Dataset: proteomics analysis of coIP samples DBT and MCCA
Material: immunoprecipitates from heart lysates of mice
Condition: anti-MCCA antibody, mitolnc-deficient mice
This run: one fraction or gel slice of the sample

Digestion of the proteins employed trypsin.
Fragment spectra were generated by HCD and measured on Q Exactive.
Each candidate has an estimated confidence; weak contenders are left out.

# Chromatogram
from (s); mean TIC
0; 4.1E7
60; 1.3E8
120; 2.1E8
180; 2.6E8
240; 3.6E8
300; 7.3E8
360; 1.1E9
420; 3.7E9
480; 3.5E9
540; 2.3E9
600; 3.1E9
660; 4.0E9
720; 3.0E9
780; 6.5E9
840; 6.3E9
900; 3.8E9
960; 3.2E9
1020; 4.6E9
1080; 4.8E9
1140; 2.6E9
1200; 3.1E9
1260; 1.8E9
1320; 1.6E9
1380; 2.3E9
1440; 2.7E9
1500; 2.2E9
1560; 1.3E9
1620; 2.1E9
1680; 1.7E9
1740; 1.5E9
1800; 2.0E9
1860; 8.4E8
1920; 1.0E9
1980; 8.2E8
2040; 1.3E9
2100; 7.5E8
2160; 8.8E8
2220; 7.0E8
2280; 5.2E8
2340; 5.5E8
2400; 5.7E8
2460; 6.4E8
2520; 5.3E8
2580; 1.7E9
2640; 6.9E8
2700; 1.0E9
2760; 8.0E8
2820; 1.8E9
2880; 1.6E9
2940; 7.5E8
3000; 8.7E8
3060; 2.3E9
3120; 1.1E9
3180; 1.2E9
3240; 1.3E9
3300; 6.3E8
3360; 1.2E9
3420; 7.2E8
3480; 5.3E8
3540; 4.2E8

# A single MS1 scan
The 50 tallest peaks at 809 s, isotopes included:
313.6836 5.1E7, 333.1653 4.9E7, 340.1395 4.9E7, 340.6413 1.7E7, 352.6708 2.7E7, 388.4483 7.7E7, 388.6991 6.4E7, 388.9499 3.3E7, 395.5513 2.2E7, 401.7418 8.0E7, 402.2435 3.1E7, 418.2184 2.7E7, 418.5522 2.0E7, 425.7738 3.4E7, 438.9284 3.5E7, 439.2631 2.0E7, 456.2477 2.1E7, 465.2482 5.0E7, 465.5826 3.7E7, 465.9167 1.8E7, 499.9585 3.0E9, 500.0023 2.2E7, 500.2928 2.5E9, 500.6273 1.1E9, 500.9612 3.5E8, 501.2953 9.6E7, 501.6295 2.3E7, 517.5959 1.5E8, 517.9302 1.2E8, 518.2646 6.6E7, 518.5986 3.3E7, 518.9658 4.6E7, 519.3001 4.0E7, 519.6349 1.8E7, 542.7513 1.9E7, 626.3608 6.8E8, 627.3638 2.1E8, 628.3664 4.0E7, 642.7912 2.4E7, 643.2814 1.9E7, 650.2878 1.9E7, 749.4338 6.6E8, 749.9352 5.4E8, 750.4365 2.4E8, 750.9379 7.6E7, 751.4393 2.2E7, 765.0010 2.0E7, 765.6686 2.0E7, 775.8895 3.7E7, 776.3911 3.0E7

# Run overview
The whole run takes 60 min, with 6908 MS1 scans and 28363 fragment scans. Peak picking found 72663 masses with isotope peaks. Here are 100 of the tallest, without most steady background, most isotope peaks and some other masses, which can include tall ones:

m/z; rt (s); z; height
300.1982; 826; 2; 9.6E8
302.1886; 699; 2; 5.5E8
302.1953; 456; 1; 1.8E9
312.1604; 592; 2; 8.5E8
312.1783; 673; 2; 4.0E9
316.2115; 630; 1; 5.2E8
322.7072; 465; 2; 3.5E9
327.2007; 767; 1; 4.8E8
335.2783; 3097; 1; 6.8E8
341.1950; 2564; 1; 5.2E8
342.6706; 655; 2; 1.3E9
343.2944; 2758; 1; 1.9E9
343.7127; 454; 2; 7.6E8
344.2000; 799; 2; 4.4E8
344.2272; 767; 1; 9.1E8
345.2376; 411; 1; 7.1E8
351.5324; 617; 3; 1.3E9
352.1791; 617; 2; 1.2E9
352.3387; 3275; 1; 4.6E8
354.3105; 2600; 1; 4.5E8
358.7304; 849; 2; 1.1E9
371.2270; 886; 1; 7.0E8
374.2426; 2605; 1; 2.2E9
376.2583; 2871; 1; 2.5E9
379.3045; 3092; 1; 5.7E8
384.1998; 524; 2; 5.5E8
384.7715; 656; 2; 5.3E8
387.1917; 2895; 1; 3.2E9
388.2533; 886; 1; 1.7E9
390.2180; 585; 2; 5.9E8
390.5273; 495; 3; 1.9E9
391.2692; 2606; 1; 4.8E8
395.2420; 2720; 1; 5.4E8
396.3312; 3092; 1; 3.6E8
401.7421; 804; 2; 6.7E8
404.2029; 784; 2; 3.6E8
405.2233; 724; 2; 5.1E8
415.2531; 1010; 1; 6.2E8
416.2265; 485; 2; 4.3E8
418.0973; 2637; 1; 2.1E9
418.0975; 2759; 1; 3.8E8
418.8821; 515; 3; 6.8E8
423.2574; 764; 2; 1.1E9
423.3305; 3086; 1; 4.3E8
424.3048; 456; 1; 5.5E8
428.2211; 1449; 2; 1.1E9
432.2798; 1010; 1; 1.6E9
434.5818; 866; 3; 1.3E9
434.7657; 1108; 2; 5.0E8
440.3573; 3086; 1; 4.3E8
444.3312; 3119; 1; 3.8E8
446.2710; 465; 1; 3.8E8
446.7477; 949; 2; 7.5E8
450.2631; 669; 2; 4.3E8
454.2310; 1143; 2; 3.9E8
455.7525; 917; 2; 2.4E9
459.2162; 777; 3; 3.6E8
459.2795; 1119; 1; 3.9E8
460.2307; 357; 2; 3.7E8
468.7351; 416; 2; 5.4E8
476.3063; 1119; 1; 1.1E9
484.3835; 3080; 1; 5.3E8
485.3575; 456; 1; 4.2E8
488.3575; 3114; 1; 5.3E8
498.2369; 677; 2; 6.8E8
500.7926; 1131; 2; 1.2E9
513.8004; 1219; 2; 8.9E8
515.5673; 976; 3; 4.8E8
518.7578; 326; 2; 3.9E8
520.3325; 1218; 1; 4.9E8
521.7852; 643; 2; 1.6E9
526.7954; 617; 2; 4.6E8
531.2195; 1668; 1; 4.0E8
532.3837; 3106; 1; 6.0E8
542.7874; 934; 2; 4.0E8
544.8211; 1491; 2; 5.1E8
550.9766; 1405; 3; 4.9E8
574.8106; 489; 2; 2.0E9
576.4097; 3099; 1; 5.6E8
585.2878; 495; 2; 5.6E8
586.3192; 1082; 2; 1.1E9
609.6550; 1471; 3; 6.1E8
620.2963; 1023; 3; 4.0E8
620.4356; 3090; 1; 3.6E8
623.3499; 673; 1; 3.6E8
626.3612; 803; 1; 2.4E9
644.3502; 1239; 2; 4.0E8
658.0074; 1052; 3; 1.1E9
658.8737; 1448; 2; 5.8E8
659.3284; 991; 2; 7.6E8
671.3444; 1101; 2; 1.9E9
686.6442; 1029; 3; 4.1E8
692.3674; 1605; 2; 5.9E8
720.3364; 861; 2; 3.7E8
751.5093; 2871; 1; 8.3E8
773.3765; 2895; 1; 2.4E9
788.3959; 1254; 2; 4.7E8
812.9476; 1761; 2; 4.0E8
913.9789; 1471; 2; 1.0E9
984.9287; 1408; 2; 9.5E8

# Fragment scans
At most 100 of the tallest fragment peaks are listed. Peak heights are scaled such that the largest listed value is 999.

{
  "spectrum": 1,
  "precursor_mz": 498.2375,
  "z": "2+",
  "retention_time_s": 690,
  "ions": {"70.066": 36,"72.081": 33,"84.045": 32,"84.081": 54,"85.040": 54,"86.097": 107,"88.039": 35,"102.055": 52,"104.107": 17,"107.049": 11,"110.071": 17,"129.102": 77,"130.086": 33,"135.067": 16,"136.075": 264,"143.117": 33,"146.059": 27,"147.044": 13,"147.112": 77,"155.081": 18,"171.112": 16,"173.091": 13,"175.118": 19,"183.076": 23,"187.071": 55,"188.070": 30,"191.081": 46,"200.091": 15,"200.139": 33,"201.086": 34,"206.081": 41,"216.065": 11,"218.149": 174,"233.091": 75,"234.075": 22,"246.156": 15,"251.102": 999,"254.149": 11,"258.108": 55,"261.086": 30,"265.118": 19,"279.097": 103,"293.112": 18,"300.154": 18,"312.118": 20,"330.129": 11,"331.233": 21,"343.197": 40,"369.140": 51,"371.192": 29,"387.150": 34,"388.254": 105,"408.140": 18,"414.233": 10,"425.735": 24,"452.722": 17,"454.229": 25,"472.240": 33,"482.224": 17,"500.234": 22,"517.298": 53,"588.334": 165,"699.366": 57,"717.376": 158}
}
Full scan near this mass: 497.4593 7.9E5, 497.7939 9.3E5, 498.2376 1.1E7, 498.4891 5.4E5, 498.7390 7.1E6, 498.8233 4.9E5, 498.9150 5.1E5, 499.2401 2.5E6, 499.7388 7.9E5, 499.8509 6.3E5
Peptide: DYEAEGIAK
Probability: 99%
Peaks accounted for: 251.10 [a(2)], 136.08 [Y immonium], 218.15 [y(2)], 588.33 [y(6)], 717.38 [y(7)], 86.10 [L/I immonium], 388.25 [y(4)], 279.10 [b(2)], 129.10 [y(1)-18], 147.11 [y(1)], 699.37 [y(7)-18], 187.07 [int. EG], 258.11 [int. AEG], 84.08 [K-17 immonium], 517.30 [y(5)], 102.06 [E immonium], 88.04 [a(1)], 387.15 [int. EAEG], 201.09 [int. EA], 143.12 [int. GI-28], 200.14 [y(2)-18], 130.09 [y(1)-17], 84.05 [E-18 immonium], 261.09 [b(2)-18], 371.19 [int. AEGI], 183.08 [int. EA-18], 331.23 [y(3)], 312.12 [int. EAE-18], 265.12 [int. YE-28], 408.14 [b(3)], 293.11 [int. YE], 300.15 [int. EGI], 171.11 [int. GI], 173.09 [int. EA-28], 330.13 [int. EAE]

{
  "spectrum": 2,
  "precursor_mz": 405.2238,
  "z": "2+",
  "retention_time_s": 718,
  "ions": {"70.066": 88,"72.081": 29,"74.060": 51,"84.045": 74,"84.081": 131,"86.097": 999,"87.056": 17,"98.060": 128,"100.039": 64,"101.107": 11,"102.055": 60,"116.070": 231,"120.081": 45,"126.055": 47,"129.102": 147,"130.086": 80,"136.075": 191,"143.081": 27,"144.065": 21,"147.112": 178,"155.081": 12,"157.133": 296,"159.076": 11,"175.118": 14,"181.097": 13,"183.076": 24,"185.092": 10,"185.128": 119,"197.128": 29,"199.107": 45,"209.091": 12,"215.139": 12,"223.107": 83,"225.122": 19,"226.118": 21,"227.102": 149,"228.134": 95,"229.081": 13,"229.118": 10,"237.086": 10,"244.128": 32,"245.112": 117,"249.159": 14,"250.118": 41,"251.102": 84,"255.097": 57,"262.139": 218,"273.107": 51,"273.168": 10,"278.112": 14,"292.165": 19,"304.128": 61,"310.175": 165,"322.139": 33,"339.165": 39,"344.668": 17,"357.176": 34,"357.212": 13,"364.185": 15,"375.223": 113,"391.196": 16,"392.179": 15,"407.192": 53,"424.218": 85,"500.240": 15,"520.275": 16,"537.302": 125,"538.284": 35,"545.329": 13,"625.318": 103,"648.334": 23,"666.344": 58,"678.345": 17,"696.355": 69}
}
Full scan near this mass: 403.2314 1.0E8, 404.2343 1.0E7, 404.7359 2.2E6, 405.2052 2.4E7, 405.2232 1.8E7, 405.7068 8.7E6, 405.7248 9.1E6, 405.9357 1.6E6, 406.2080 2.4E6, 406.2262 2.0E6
Peptide: LASYLDK
Probability: 99%
Peaks accounted for: 86.10 [L/I immonium], 157.13 [a(2)], 262.14 [y(2)], 136.08 [Y immonium], 147.11 [y(1)], 129.10 [y(1)-18], 84.08 [K-17 immonium], 185.13 [b(2)], 245.11 [y(2)-17], 375.22 [y(3)], 625.32 [y(5)], 251.10 [int. SY], 223.11 [int. SY-28], 130.09 [y(1)-17], 696.36 [y(6)], 304.13 [int. ASY-18], 538.28 [y(4)], 322.14 [int. ASY], 244.13 [y(2)-18], 678.35 [y(6)-18], 520.28 [y(4)-18], 364.19 [int. SYL], 392.18 [int. YLD], 357.21 [y(3)-18], 101.11 [K immonium], 159.08 [int. AS], 229.12 [int. LD]

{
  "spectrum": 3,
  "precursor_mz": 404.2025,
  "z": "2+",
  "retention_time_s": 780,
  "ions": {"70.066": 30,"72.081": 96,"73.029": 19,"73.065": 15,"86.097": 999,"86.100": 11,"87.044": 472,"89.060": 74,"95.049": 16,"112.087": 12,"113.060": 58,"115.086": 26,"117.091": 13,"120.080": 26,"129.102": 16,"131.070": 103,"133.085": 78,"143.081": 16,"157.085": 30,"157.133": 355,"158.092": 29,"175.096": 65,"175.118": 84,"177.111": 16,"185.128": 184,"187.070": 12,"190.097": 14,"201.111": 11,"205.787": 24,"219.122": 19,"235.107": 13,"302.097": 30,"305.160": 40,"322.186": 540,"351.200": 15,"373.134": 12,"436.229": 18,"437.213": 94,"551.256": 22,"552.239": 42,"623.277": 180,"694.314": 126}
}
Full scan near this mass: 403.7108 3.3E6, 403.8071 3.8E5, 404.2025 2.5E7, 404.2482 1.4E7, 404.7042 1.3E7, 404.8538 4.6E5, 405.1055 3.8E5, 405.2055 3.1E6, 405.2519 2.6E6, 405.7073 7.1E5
Peptide: LAADDFR
Probability: 99%
Peaks accounted for: 86.10 [L/I immonium], 322.19 [y(2)], 157.13 [a(2)], 185.13 [b(2)], 623.28 [y(5)], 694.31 [y(6)], 437.21 [y(3)], 175.12 [y(1)], 552.24 [y(4)], 305.16 [y(2)-17], 302.10 [int. ADD], 158.09 [y(1)-17], 120.08 [F immonium], 115.09 [int. AA-28], 143.08 [int. AA], 373.13 [int. AADD], 112.09 [R-17 immonium], 187.07 [int. AD]

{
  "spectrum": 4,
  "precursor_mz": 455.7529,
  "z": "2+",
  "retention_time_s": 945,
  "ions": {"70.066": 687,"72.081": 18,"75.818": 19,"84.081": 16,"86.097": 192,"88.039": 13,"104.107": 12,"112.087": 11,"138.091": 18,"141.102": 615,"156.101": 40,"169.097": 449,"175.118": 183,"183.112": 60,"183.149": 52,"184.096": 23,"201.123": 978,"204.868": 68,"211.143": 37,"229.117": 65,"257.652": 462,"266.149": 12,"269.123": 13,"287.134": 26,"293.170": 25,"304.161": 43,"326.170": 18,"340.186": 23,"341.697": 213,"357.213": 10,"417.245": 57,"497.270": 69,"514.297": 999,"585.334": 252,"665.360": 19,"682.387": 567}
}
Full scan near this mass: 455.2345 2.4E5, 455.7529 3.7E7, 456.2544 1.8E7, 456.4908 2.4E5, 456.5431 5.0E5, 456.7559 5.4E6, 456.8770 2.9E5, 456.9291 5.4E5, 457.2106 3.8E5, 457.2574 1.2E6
Peptide: DLPAPIER
Probability: 99%
Peaks accounted for: 514.30 [y(4)], 201.12 [a(2)], 70.07 [P immonium], 141.10 [int. PA-28], 682.39 [y(6)], 257.65 [y(4)^2], 169.10 [int. PA], 585.33 [y(5)], 341.70 [y(6)^2], 86.10 [L/I immonium], 175.12 [y(1)], 497.27 [y(4)-17], 229.12 [b(2)], 417.25 [y(3)], 183.15 [int. LP-28], 304.16 [y(2)], 211.14 [int. LP], 287.13 [y(2)-17], 293.17 [y(5)^2], 340.19 [int. PIE], 665.36 [y(6)-17], 326.17 [b(3)], 88.04 [a(1)], 266.15 [int. PAP], 112.09 [R-17 immonium]

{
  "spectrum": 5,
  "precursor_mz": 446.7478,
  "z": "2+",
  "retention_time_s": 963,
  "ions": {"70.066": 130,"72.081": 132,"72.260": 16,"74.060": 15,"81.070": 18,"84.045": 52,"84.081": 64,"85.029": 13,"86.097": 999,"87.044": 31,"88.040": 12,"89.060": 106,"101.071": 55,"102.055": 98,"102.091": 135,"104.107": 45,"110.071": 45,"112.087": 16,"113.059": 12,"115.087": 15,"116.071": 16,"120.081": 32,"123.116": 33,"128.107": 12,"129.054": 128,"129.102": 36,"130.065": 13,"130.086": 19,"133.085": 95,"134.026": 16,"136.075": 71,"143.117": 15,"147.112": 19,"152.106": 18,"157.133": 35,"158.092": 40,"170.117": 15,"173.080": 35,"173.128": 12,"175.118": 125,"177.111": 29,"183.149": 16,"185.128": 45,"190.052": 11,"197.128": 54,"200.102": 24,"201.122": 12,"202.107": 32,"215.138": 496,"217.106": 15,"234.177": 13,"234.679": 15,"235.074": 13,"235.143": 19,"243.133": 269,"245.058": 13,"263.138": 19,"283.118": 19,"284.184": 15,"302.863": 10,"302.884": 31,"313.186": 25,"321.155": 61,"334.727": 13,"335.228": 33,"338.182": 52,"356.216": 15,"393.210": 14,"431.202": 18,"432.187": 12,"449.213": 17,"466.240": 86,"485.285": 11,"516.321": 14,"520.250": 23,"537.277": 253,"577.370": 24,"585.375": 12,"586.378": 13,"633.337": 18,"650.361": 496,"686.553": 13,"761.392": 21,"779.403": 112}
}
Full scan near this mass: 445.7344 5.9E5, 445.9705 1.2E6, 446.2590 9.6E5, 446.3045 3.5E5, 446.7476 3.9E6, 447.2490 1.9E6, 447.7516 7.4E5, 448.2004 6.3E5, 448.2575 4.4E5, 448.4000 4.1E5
Peptide: LELAQYR
Probability: 99%
Peaks accounted for: 86.10 [L/I immonium], 650.36 [y(5)], 215.14 [a(2)], 243.13 [b(2)], 537.28 [y(4)], 175.12 [y(1)], 779.40 [y(6)], 102.06 [E immonium], 466.24 [y(3)], 136.08 [Y immonium], 321.16 [y(2)-17], 101.07 [Q immonium], 338.18 [y(2)], 84.05 [E-18 immonium], 185.13 [int. LA], 158.09 [y(1)-17], 157.13 [int. LA-28], 313.19 [int. LAQ], 200.10 [int. AQ], 520.25 [y(4)-17], 761.39 [y(6)-18], 633.34 [y(5)-17], 449.21 [y(3)-17], 112.09 [R-17 immonium], 356.22 [b(3)]

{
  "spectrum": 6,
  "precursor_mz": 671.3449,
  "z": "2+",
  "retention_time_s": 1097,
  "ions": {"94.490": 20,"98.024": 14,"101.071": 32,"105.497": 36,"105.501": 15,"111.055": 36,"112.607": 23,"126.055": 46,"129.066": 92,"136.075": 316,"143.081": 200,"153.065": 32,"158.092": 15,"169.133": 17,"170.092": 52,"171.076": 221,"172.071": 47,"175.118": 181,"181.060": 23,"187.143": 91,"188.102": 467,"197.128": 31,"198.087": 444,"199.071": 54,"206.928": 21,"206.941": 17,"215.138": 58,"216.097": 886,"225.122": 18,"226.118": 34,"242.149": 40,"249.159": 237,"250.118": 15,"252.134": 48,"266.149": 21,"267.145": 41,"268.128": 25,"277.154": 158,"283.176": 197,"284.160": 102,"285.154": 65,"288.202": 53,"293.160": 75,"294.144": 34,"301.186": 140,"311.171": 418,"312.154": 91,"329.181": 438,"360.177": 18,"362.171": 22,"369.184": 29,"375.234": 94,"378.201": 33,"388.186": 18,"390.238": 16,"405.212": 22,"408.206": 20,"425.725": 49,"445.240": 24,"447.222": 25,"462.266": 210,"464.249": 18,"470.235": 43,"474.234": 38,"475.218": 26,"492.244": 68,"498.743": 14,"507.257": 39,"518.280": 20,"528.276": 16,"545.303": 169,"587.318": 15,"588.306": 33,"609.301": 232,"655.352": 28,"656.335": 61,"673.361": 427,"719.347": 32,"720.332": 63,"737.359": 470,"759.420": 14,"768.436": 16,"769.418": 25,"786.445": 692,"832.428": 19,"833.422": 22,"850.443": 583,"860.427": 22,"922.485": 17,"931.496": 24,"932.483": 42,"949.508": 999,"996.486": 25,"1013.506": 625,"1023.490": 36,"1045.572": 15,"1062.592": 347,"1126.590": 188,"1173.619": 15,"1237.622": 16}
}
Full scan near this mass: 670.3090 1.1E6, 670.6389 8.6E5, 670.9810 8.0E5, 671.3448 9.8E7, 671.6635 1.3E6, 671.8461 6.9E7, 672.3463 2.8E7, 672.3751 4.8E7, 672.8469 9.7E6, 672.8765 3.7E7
Peptide: NTLYLQM(+15.99)SSLR
Probability: 99%
Peaks accounted for: 949.51 [y(8)-64], 216.10 [b(2)], 786.45 [y(7)-64], 1013.51 [y(8)], 850.44 [y(7)], 737.36 [y(6)], 188.10 [a(2)], 198.09 [b(2)-18], 329.18 [b(3)], 673.36 [y(6)-64], 311.17 [b(3)-18], 1062.59 [y(9)-64], 136.08 [Y immonium], 249.16 [int. LY-28], 609.30 [y(5)], 462.27 [y(4)], 1126.59 [y(9)], 175.12 [y(1)], 545.30 [y(5)-64], 277.15 [int. LY], 301.19 [a(3)], 375.23 [y(3)], 187.14 [int. TL-28], 312.15 [b(3)-17], 492.24 [b(4)], 720.33 [y(6)-17], 215.14 [int. TL], 199.07 [b(2)-17], 288.20 [y(2)], 425.73 [y(7)^2], 242.15 [int. LQ], 507.26 [y(8)^2], 474.23 [b(4)-18], 588.31 [b(5)-17], 378.20 [int. TLY], 101.07 [Q immonium], 719.35 [y(6)-18], 197.13 [int. TL-18], 369.18 [y(6)^2], 475.22 [b(4)-17], 996.49 [y(8)-17], 445.24 [y(4)-17], 405.21 [int. YLQ], 833.42 [y(7)-17], 832.43 [y(7)-18], 464.25 [a(4)], 360.18 [y(6)-18^2], 390.24 [int. LYL], 158.09 [y(1)-17], 587.32 [b(5)-18], 498.74 [y(8)-17^2]

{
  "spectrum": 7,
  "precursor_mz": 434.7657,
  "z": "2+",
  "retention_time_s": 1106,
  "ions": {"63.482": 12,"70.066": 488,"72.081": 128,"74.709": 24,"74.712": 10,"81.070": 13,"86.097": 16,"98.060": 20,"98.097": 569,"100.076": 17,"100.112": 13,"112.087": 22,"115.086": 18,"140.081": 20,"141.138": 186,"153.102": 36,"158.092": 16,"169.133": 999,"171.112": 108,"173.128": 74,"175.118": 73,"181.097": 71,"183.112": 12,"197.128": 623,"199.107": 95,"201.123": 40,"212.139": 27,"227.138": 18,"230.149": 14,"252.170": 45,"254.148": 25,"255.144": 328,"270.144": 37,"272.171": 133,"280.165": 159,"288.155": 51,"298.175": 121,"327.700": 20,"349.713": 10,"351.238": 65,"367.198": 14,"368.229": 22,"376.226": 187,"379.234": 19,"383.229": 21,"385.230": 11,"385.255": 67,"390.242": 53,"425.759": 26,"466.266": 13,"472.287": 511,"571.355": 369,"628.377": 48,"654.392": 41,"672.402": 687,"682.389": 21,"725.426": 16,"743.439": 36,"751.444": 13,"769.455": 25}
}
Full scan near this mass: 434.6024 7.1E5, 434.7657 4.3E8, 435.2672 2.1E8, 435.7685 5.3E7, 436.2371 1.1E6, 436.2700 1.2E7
Peptide: (+26.02)-VATVSLPR
Probability: 65%
Peaks accounted for: 169.13 [a(2)], 672.40 [y(6)], 197.13 [b(2)], 98.10 [a(1)], 472.29 [y(4)], 70.07 [P immonium], 571.36 [y(5)], 255.14 [y(2)-17], 280.17 [b(3)-18], 272.17 [y(2)], 72.08 [V immonium], 298.18 [b(3)], 173.13 [int. TV-28], 175.12 [y(1)], 385.26 [y(3)], 288.16 [int. TVS], 654.39 [y(6)-18], 201.12 [int. TV], 270.14 [int. TVS-18], 743.44 [y(7)], 425.76 [precursor-18^2], 368.23 [y(3)-17], 112.09 [R-17 immonium], 327.70 [y(6)-18^2], 379.23 [b(4)-18], 158.09 [y(1)-17], 725.43 [y(7)-18], 86.10 [L/I immonium], 466.27 [b(5)-18], 183.11 [int. TV-18]

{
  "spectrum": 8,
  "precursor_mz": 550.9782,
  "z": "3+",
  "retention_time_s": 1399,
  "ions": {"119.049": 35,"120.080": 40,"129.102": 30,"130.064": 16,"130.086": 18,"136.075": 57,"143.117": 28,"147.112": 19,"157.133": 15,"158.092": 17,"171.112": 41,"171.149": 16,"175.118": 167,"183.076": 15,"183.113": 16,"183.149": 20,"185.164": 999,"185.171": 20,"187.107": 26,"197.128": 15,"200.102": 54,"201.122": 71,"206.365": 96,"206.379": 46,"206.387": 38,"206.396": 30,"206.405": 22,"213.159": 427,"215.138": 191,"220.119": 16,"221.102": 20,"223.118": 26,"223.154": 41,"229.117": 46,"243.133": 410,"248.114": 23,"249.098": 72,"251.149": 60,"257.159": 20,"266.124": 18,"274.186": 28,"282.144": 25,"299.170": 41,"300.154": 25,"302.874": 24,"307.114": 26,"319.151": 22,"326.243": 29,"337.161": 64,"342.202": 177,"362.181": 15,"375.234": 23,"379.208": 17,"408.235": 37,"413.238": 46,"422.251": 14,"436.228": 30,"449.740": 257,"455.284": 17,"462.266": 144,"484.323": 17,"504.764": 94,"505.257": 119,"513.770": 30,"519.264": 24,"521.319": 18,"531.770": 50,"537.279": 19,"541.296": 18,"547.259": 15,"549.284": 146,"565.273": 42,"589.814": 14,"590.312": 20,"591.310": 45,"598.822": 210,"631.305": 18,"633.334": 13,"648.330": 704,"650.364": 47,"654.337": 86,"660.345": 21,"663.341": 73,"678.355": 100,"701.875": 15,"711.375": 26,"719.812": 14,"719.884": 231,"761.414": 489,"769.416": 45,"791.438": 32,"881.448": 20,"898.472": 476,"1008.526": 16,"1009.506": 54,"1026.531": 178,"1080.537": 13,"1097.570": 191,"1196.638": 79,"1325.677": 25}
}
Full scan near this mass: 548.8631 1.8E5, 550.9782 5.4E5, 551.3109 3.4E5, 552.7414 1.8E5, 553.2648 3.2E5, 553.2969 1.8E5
Peptide: LVLEVAQHLGESTVR
Probability: 99%
Peaks accounted for: 185.16 [a(2)], 648.33 [y(6)], 761.41 [y(7)], 898.47 [y(8)], 213.16 [b(2)], 243.13 [int. LE], 449.74 [y(8)^2], 719.88 [y(13)^2], 598.82 [y(11)^2], 215.14 [int. LE-28], 1097.57 [y(10)], 1026.53 [y(9)], 342.20 [int. VLE], 175.12 [y(1)], 549.28 [y(10)^2], 462.27 [y(4)], 505.26 [y(9)-17^2], 504.76 [y(9)-18^2], 654.34 [y(12)-18^2], 1196.64 [y(11)], 663.34 [y(12)^2], 201.12 [int. TV], 337.16 [int. AQH], 251.15 [int. HL], 200.10 [int. AQ], 1009.51 [y(9)-17], 229.12 [int. EV], 413.24 [int. LEVA], 769.42 [y(14)^2], 591.31 [y(5)], 223.15 [int. HL-28], 171.11 [int. VA], 299.17 [int. VAQ], 436.23 [int. VAQH], 513.77 [y(9)^2], 326.24 [b(3)], 274.19 [y(2)], 143.12 [int. VA-28], 711.38 [y(13)-17^2], 300.15 [int. EVA], 1325.68 [y(12)], 282.14 [int. EVA-18], 375.23 [y(3)], 881.45 [y(8)-17], 257.16 [y(2)-17], 590.31 [y(11)-17^2], 266.12 [int. QH], 631.31 [y(6)-17], 158.09 [y(1)-17], 379.21 [int. QHL], 455.28 [b(4)], 183.11 [int. TV-18], 1008.53 [y(9)-18], 589.81 [y(11)-18^2], 1080.54 [y(10)-17]

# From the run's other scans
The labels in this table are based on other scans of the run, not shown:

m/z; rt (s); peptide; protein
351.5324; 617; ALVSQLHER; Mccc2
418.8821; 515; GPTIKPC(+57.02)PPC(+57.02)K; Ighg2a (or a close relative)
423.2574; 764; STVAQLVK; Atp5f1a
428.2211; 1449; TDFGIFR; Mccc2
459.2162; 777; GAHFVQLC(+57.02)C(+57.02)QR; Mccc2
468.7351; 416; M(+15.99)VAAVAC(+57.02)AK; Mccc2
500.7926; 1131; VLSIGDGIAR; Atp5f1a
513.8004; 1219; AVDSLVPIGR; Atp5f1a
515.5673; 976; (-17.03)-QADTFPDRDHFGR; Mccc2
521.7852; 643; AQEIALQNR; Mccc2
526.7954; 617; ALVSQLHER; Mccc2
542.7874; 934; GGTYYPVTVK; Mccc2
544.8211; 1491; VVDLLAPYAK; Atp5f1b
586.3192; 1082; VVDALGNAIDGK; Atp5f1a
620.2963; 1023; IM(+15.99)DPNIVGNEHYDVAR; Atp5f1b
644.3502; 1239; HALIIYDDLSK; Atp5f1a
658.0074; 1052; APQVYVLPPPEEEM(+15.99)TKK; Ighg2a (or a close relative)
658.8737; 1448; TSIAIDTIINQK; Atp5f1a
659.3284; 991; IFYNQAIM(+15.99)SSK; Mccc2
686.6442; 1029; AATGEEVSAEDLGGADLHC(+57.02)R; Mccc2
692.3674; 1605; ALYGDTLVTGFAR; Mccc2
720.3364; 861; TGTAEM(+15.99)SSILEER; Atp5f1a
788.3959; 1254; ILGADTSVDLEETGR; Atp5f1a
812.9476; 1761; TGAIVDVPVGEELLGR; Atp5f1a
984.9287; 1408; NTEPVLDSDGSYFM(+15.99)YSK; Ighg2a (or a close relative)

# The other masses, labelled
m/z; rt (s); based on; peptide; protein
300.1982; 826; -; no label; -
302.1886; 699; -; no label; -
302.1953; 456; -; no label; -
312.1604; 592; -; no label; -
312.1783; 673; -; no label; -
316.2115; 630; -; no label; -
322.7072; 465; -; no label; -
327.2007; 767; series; likely an ethoxylated polymer, one of a series with steps of C2H4O; -
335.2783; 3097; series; likely an ethoxylated polymer, one of a series with steps of C2H4O; -
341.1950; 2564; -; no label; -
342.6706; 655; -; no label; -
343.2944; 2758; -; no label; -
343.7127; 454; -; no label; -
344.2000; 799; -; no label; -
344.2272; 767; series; likely an ethoxylated polymer, one of a series with steps of C2H4O; -
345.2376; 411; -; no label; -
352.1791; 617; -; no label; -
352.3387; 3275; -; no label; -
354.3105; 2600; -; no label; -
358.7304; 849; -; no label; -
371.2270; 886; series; likely an ethoxylated polymer, one of a series with steps of C2H4O; -
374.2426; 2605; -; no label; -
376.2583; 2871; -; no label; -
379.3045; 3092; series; likely an ethoxylated polymer, one of a series with steps of C2H4O; -
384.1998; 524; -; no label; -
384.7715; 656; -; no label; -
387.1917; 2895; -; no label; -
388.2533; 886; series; likely an ethoxylated polymer, one of a series with steps of C2H4O; -
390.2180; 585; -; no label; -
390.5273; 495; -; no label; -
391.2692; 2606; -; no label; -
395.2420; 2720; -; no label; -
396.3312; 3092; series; likely an ethoxylated polymer, one of a series with steps of C2H4O; -
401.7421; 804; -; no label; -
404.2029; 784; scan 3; LAADDFR; KRT10 of Homo sapiens (or a close relative), a contaminant
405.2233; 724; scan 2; LASYLDK; KRT9 of Homo sapiens (or a close relative), a contaminant
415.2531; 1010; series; likely an ethoxylated polymer, one of a series with steps of C2H4O; -
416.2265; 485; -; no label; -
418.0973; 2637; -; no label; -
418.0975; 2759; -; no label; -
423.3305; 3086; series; likely an ethoxylated polymer, one of a series with steps of C2H4O; -
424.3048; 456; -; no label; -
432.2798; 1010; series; likely an ethoxylated polymer, one of a series with steps of C2H4O; -
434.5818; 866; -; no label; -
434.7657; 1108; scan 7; (+26.02)-VATVSLPR (uncertain); Trypsin (P00761) of Sus scrofa, a contaminant, if the peptide is right
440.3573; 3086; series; likely an ethoxylated polymer, one of a series with steps of C2H4O; -
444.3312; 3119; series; likely an ethoxylated polymer, one of a series with steps of C2H4O; -
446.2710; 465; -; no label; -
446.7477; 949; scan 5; LELAQYR; Atp5f1a
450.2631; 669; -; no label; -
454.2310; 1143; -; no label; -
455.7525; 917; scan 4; DLPAPIER; Ighg2a (or a close relative)
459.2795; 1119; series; likely an ethoxylated polymer, one of a series with steps of C2H4O; -
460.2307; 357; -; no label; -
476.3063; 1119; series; likely an ethoxylated polymer, one of a series with steps of C2H4O; -
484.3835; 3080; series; likely an ethoxylated polymer, one of a series with steps of C2H4O; -
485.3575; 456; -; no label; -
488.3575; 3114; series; likely an ethoxylated polymer, one of a series with steps of C2H4O; -
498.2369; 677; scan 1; DYEAEGIAK; Mccc2
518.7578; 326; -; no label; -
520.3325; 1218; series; likely an ethoxylated polymer, one of a series with steps of C2H4O; -
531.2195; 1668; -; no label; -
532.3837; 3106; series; likely an ethoxylated polymer, one of a series with steps of C2H4O; -
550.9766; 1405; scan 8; LVLEVAQHLGESTVR; Atp5f1b
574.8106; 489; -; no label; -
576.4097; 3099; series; likely an ethoxylated polymer, one of a series with steps of C2H4O; -
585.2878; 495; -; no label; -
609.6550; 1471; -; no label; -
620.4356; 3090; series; likely an ethoxylated polymer, one of a series with steps of C2H4O; -
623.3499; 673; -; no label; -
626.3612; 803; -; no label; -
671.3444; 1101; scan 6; NTLYLQM(+15.99)SSLR; Ig heavy chain V region 5-76 (P18529)
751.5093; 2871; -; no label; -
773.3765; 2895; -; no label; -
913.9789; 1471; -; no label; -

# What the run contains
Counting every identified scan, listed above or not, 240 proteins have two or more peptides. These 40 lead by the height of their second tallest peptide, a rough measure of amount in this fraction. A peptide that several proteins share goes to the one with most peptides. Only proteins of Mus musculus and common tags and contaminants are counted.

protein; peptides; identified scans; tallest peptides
Immunoglobulin heavy constant gamma 2A (Ighg2a, P01865) (or a close relative); 21; 237; 2.4E9 1.8E9 1.1E9
Methylcrotonoyl-CoA carboxylase beta chain, mitochondrial (Mccc2, Q3ULD5); 47; 410; 1.6E9 1.3E9 1.1E9
ATP synthase F(1) complex subunit alpha, mitochondrial (Atp5f1a, Q03265); 52; 288; 1.2E9 1.1E9 1.1E9
ATP synthase F(1) complex catalytic subunit beta, mitochondrial (Atp5f1b, P56480); 31; 189; 5.4E8 5.1E8 4.9E8
Ighg protein (Ighg, Q91Z05); 13; 30; 7.2E8 4.0E8 1.3E8
Keratin, type I cytoskeletal 10 (KRT10, P13645, Homo sapiens), a common contaminant; 37; 102; 3.6E8 3.5E8 2.1E8
Keratin, type II cytoskeletal 1 (KRT1, P04264, Homo sapiens), a common contaminant; 48; 139; 3.3E8 2.6E8 2.5E8
Desmin (Des, P31001); 37; 105; 2.1E8 1.9E8 1.6E8
Albumin (ALB, P02769, Bos taurus), a common contaminant; 41; 103; 2.2E8 1.7E8 1.6E8
Keratin, type I cytoskeletal 9 (KRT9, P35527, Homo sapiens), a common contaminant; 29; 75; 5.1E8 1.5E8 1.0E8
Keratin, type II cytoskeletal 2 epidermal (KRT2, P35908, Homo sapiens), a common contaminant; 35; 70; 1.6E8 1.5E8 1.1E8
HC protein (HC, A0A0C6E3V3); 13; 28; 2.1E8 1.4E8 5.8E7
Trifunctional enzyme subunit beta, mitochondrial (Hadhb, Q99JY0); 27; 53; 1.1E8 1.1E8 1.0E8
TFG protein (Tfg, Q9Z1A1); 13; 23; 2.0E8 1.1E8 3.3E7
Trypsin (P00761, Sus scrofa), a common contaminant; 4; 72; 5.5E9 8.5E7 1.1E7
ADP/ATP translocase 1 (Slc25a4, P48962); 17; 33; 1.1E8 8.3E7 6.5E7
Sarcalumenin (Srl, Q7TQ48); 25; 55; 7.9E7 7.6E7 5.6E7
Actin, aortic smooth muscle (Acta2, P62737) (or a close relative); 16; 22; 8.7E7 5.3E7 5.3E7
Tubulin beta-4B chain (Tubb4b, P68372); 23; 55; 6.6E7 4.5E7 3.6E7
Ig heavy chain V region 5-76 (P18529); 2; 22; 1.9E9 4.5E7
Vimentin (Vim, P20152); 33; 58; 9.2E7 4.3E7 3.9E7
Elongation factor 1-alpha 2 (Eef1a2, P62631); 14; 22; 6.0E7 4.3E7 3.7E7
Albumin (Alb, P07724); 27; 42; 6.6E7 4.0E7 3.9E7
Ribonuclease inhibitor (Rnh1, Q91VI7); 5; 6; 8.3E7 3.8E7 3.2E7
Succinate dehydrogenase [ubiquinone] flavoprotein subunit, mitochondrial (Sdha, Q8K2B3); 21; 29; 4.7E7 3.7E7 3.2E7
Igh protein (Igh-VJ558, Q99KA4); 9; 25; 3.0E9 3.7E7 2.9E7
RNA-binding protein FUS (Fus, P56959); 9; 13; 3.8E7 3.7E7 2.4E7
Methylcrotonoyl-CoA carboxylase subunit alpha, mitochondrial (Mccc1, Q99MR8); 32; 42; 3.6E7 3.3E7 3.0E7
Tubulin alpha-4A chain (Tuba4a, P68368); 4; 8; 3.5E7 2.9E7 6.9E6
Keratin, type II cytoskeletal 5 (KRT5, P13647, Homo sapiens), a common contaminant; 26; 33; 3.2E7 2.7E7 2.4E7
Keratin, type I cytoskeletal 14 (KRT14, P02533, Homo sapiens), a common contaminant; 23; 29; 2.7E7 2.6E7 2.2E7
Tubulin alpha-1B chain (Tuba1b, P05213) (or a close relative); 16; 36; 3.1E7 2.4E7 2.3E7
Heterogeneous nuclear ribonucleoprotein L (Hnrnpl, Q8R081); 14; 19; 2.5E7 2.4E7 2.1E7
Igk protein (Igk, Q58EU8); 6; 8; 3.7E7 2.4E7 7.2E6
Very long-chain specific acyl-CoA dehydrogenase, mitochondrial (Acadvl, P50544); 33; 47; 3.8E7 2.3E7 2.2E7
Isocitrate dehydrogenase [NADP], mitochondrial (Idh2, P54071); 18; 27; 2.5E7 2.3E7 1.7E7
Alpha-1-antiproteinase (SERPINA1, P34955, Bos taurus), a common contaminant; 12; 16; 4.9E7 2.3E7 2.0E7
Calsequestrin-2 (Casq2, O09161); 9; 10; 2.8E7 2.3E7 1.6E7
Fumarate hydratase, mitochondrial (Fh, P97807); 17; 21; 3.6E7 2.2E7 1.9E7
60 kDa heat shock protein, mitochondrial (Hspd1, P63038); 20; 25; 2.7E7 2.1E7 1.9E7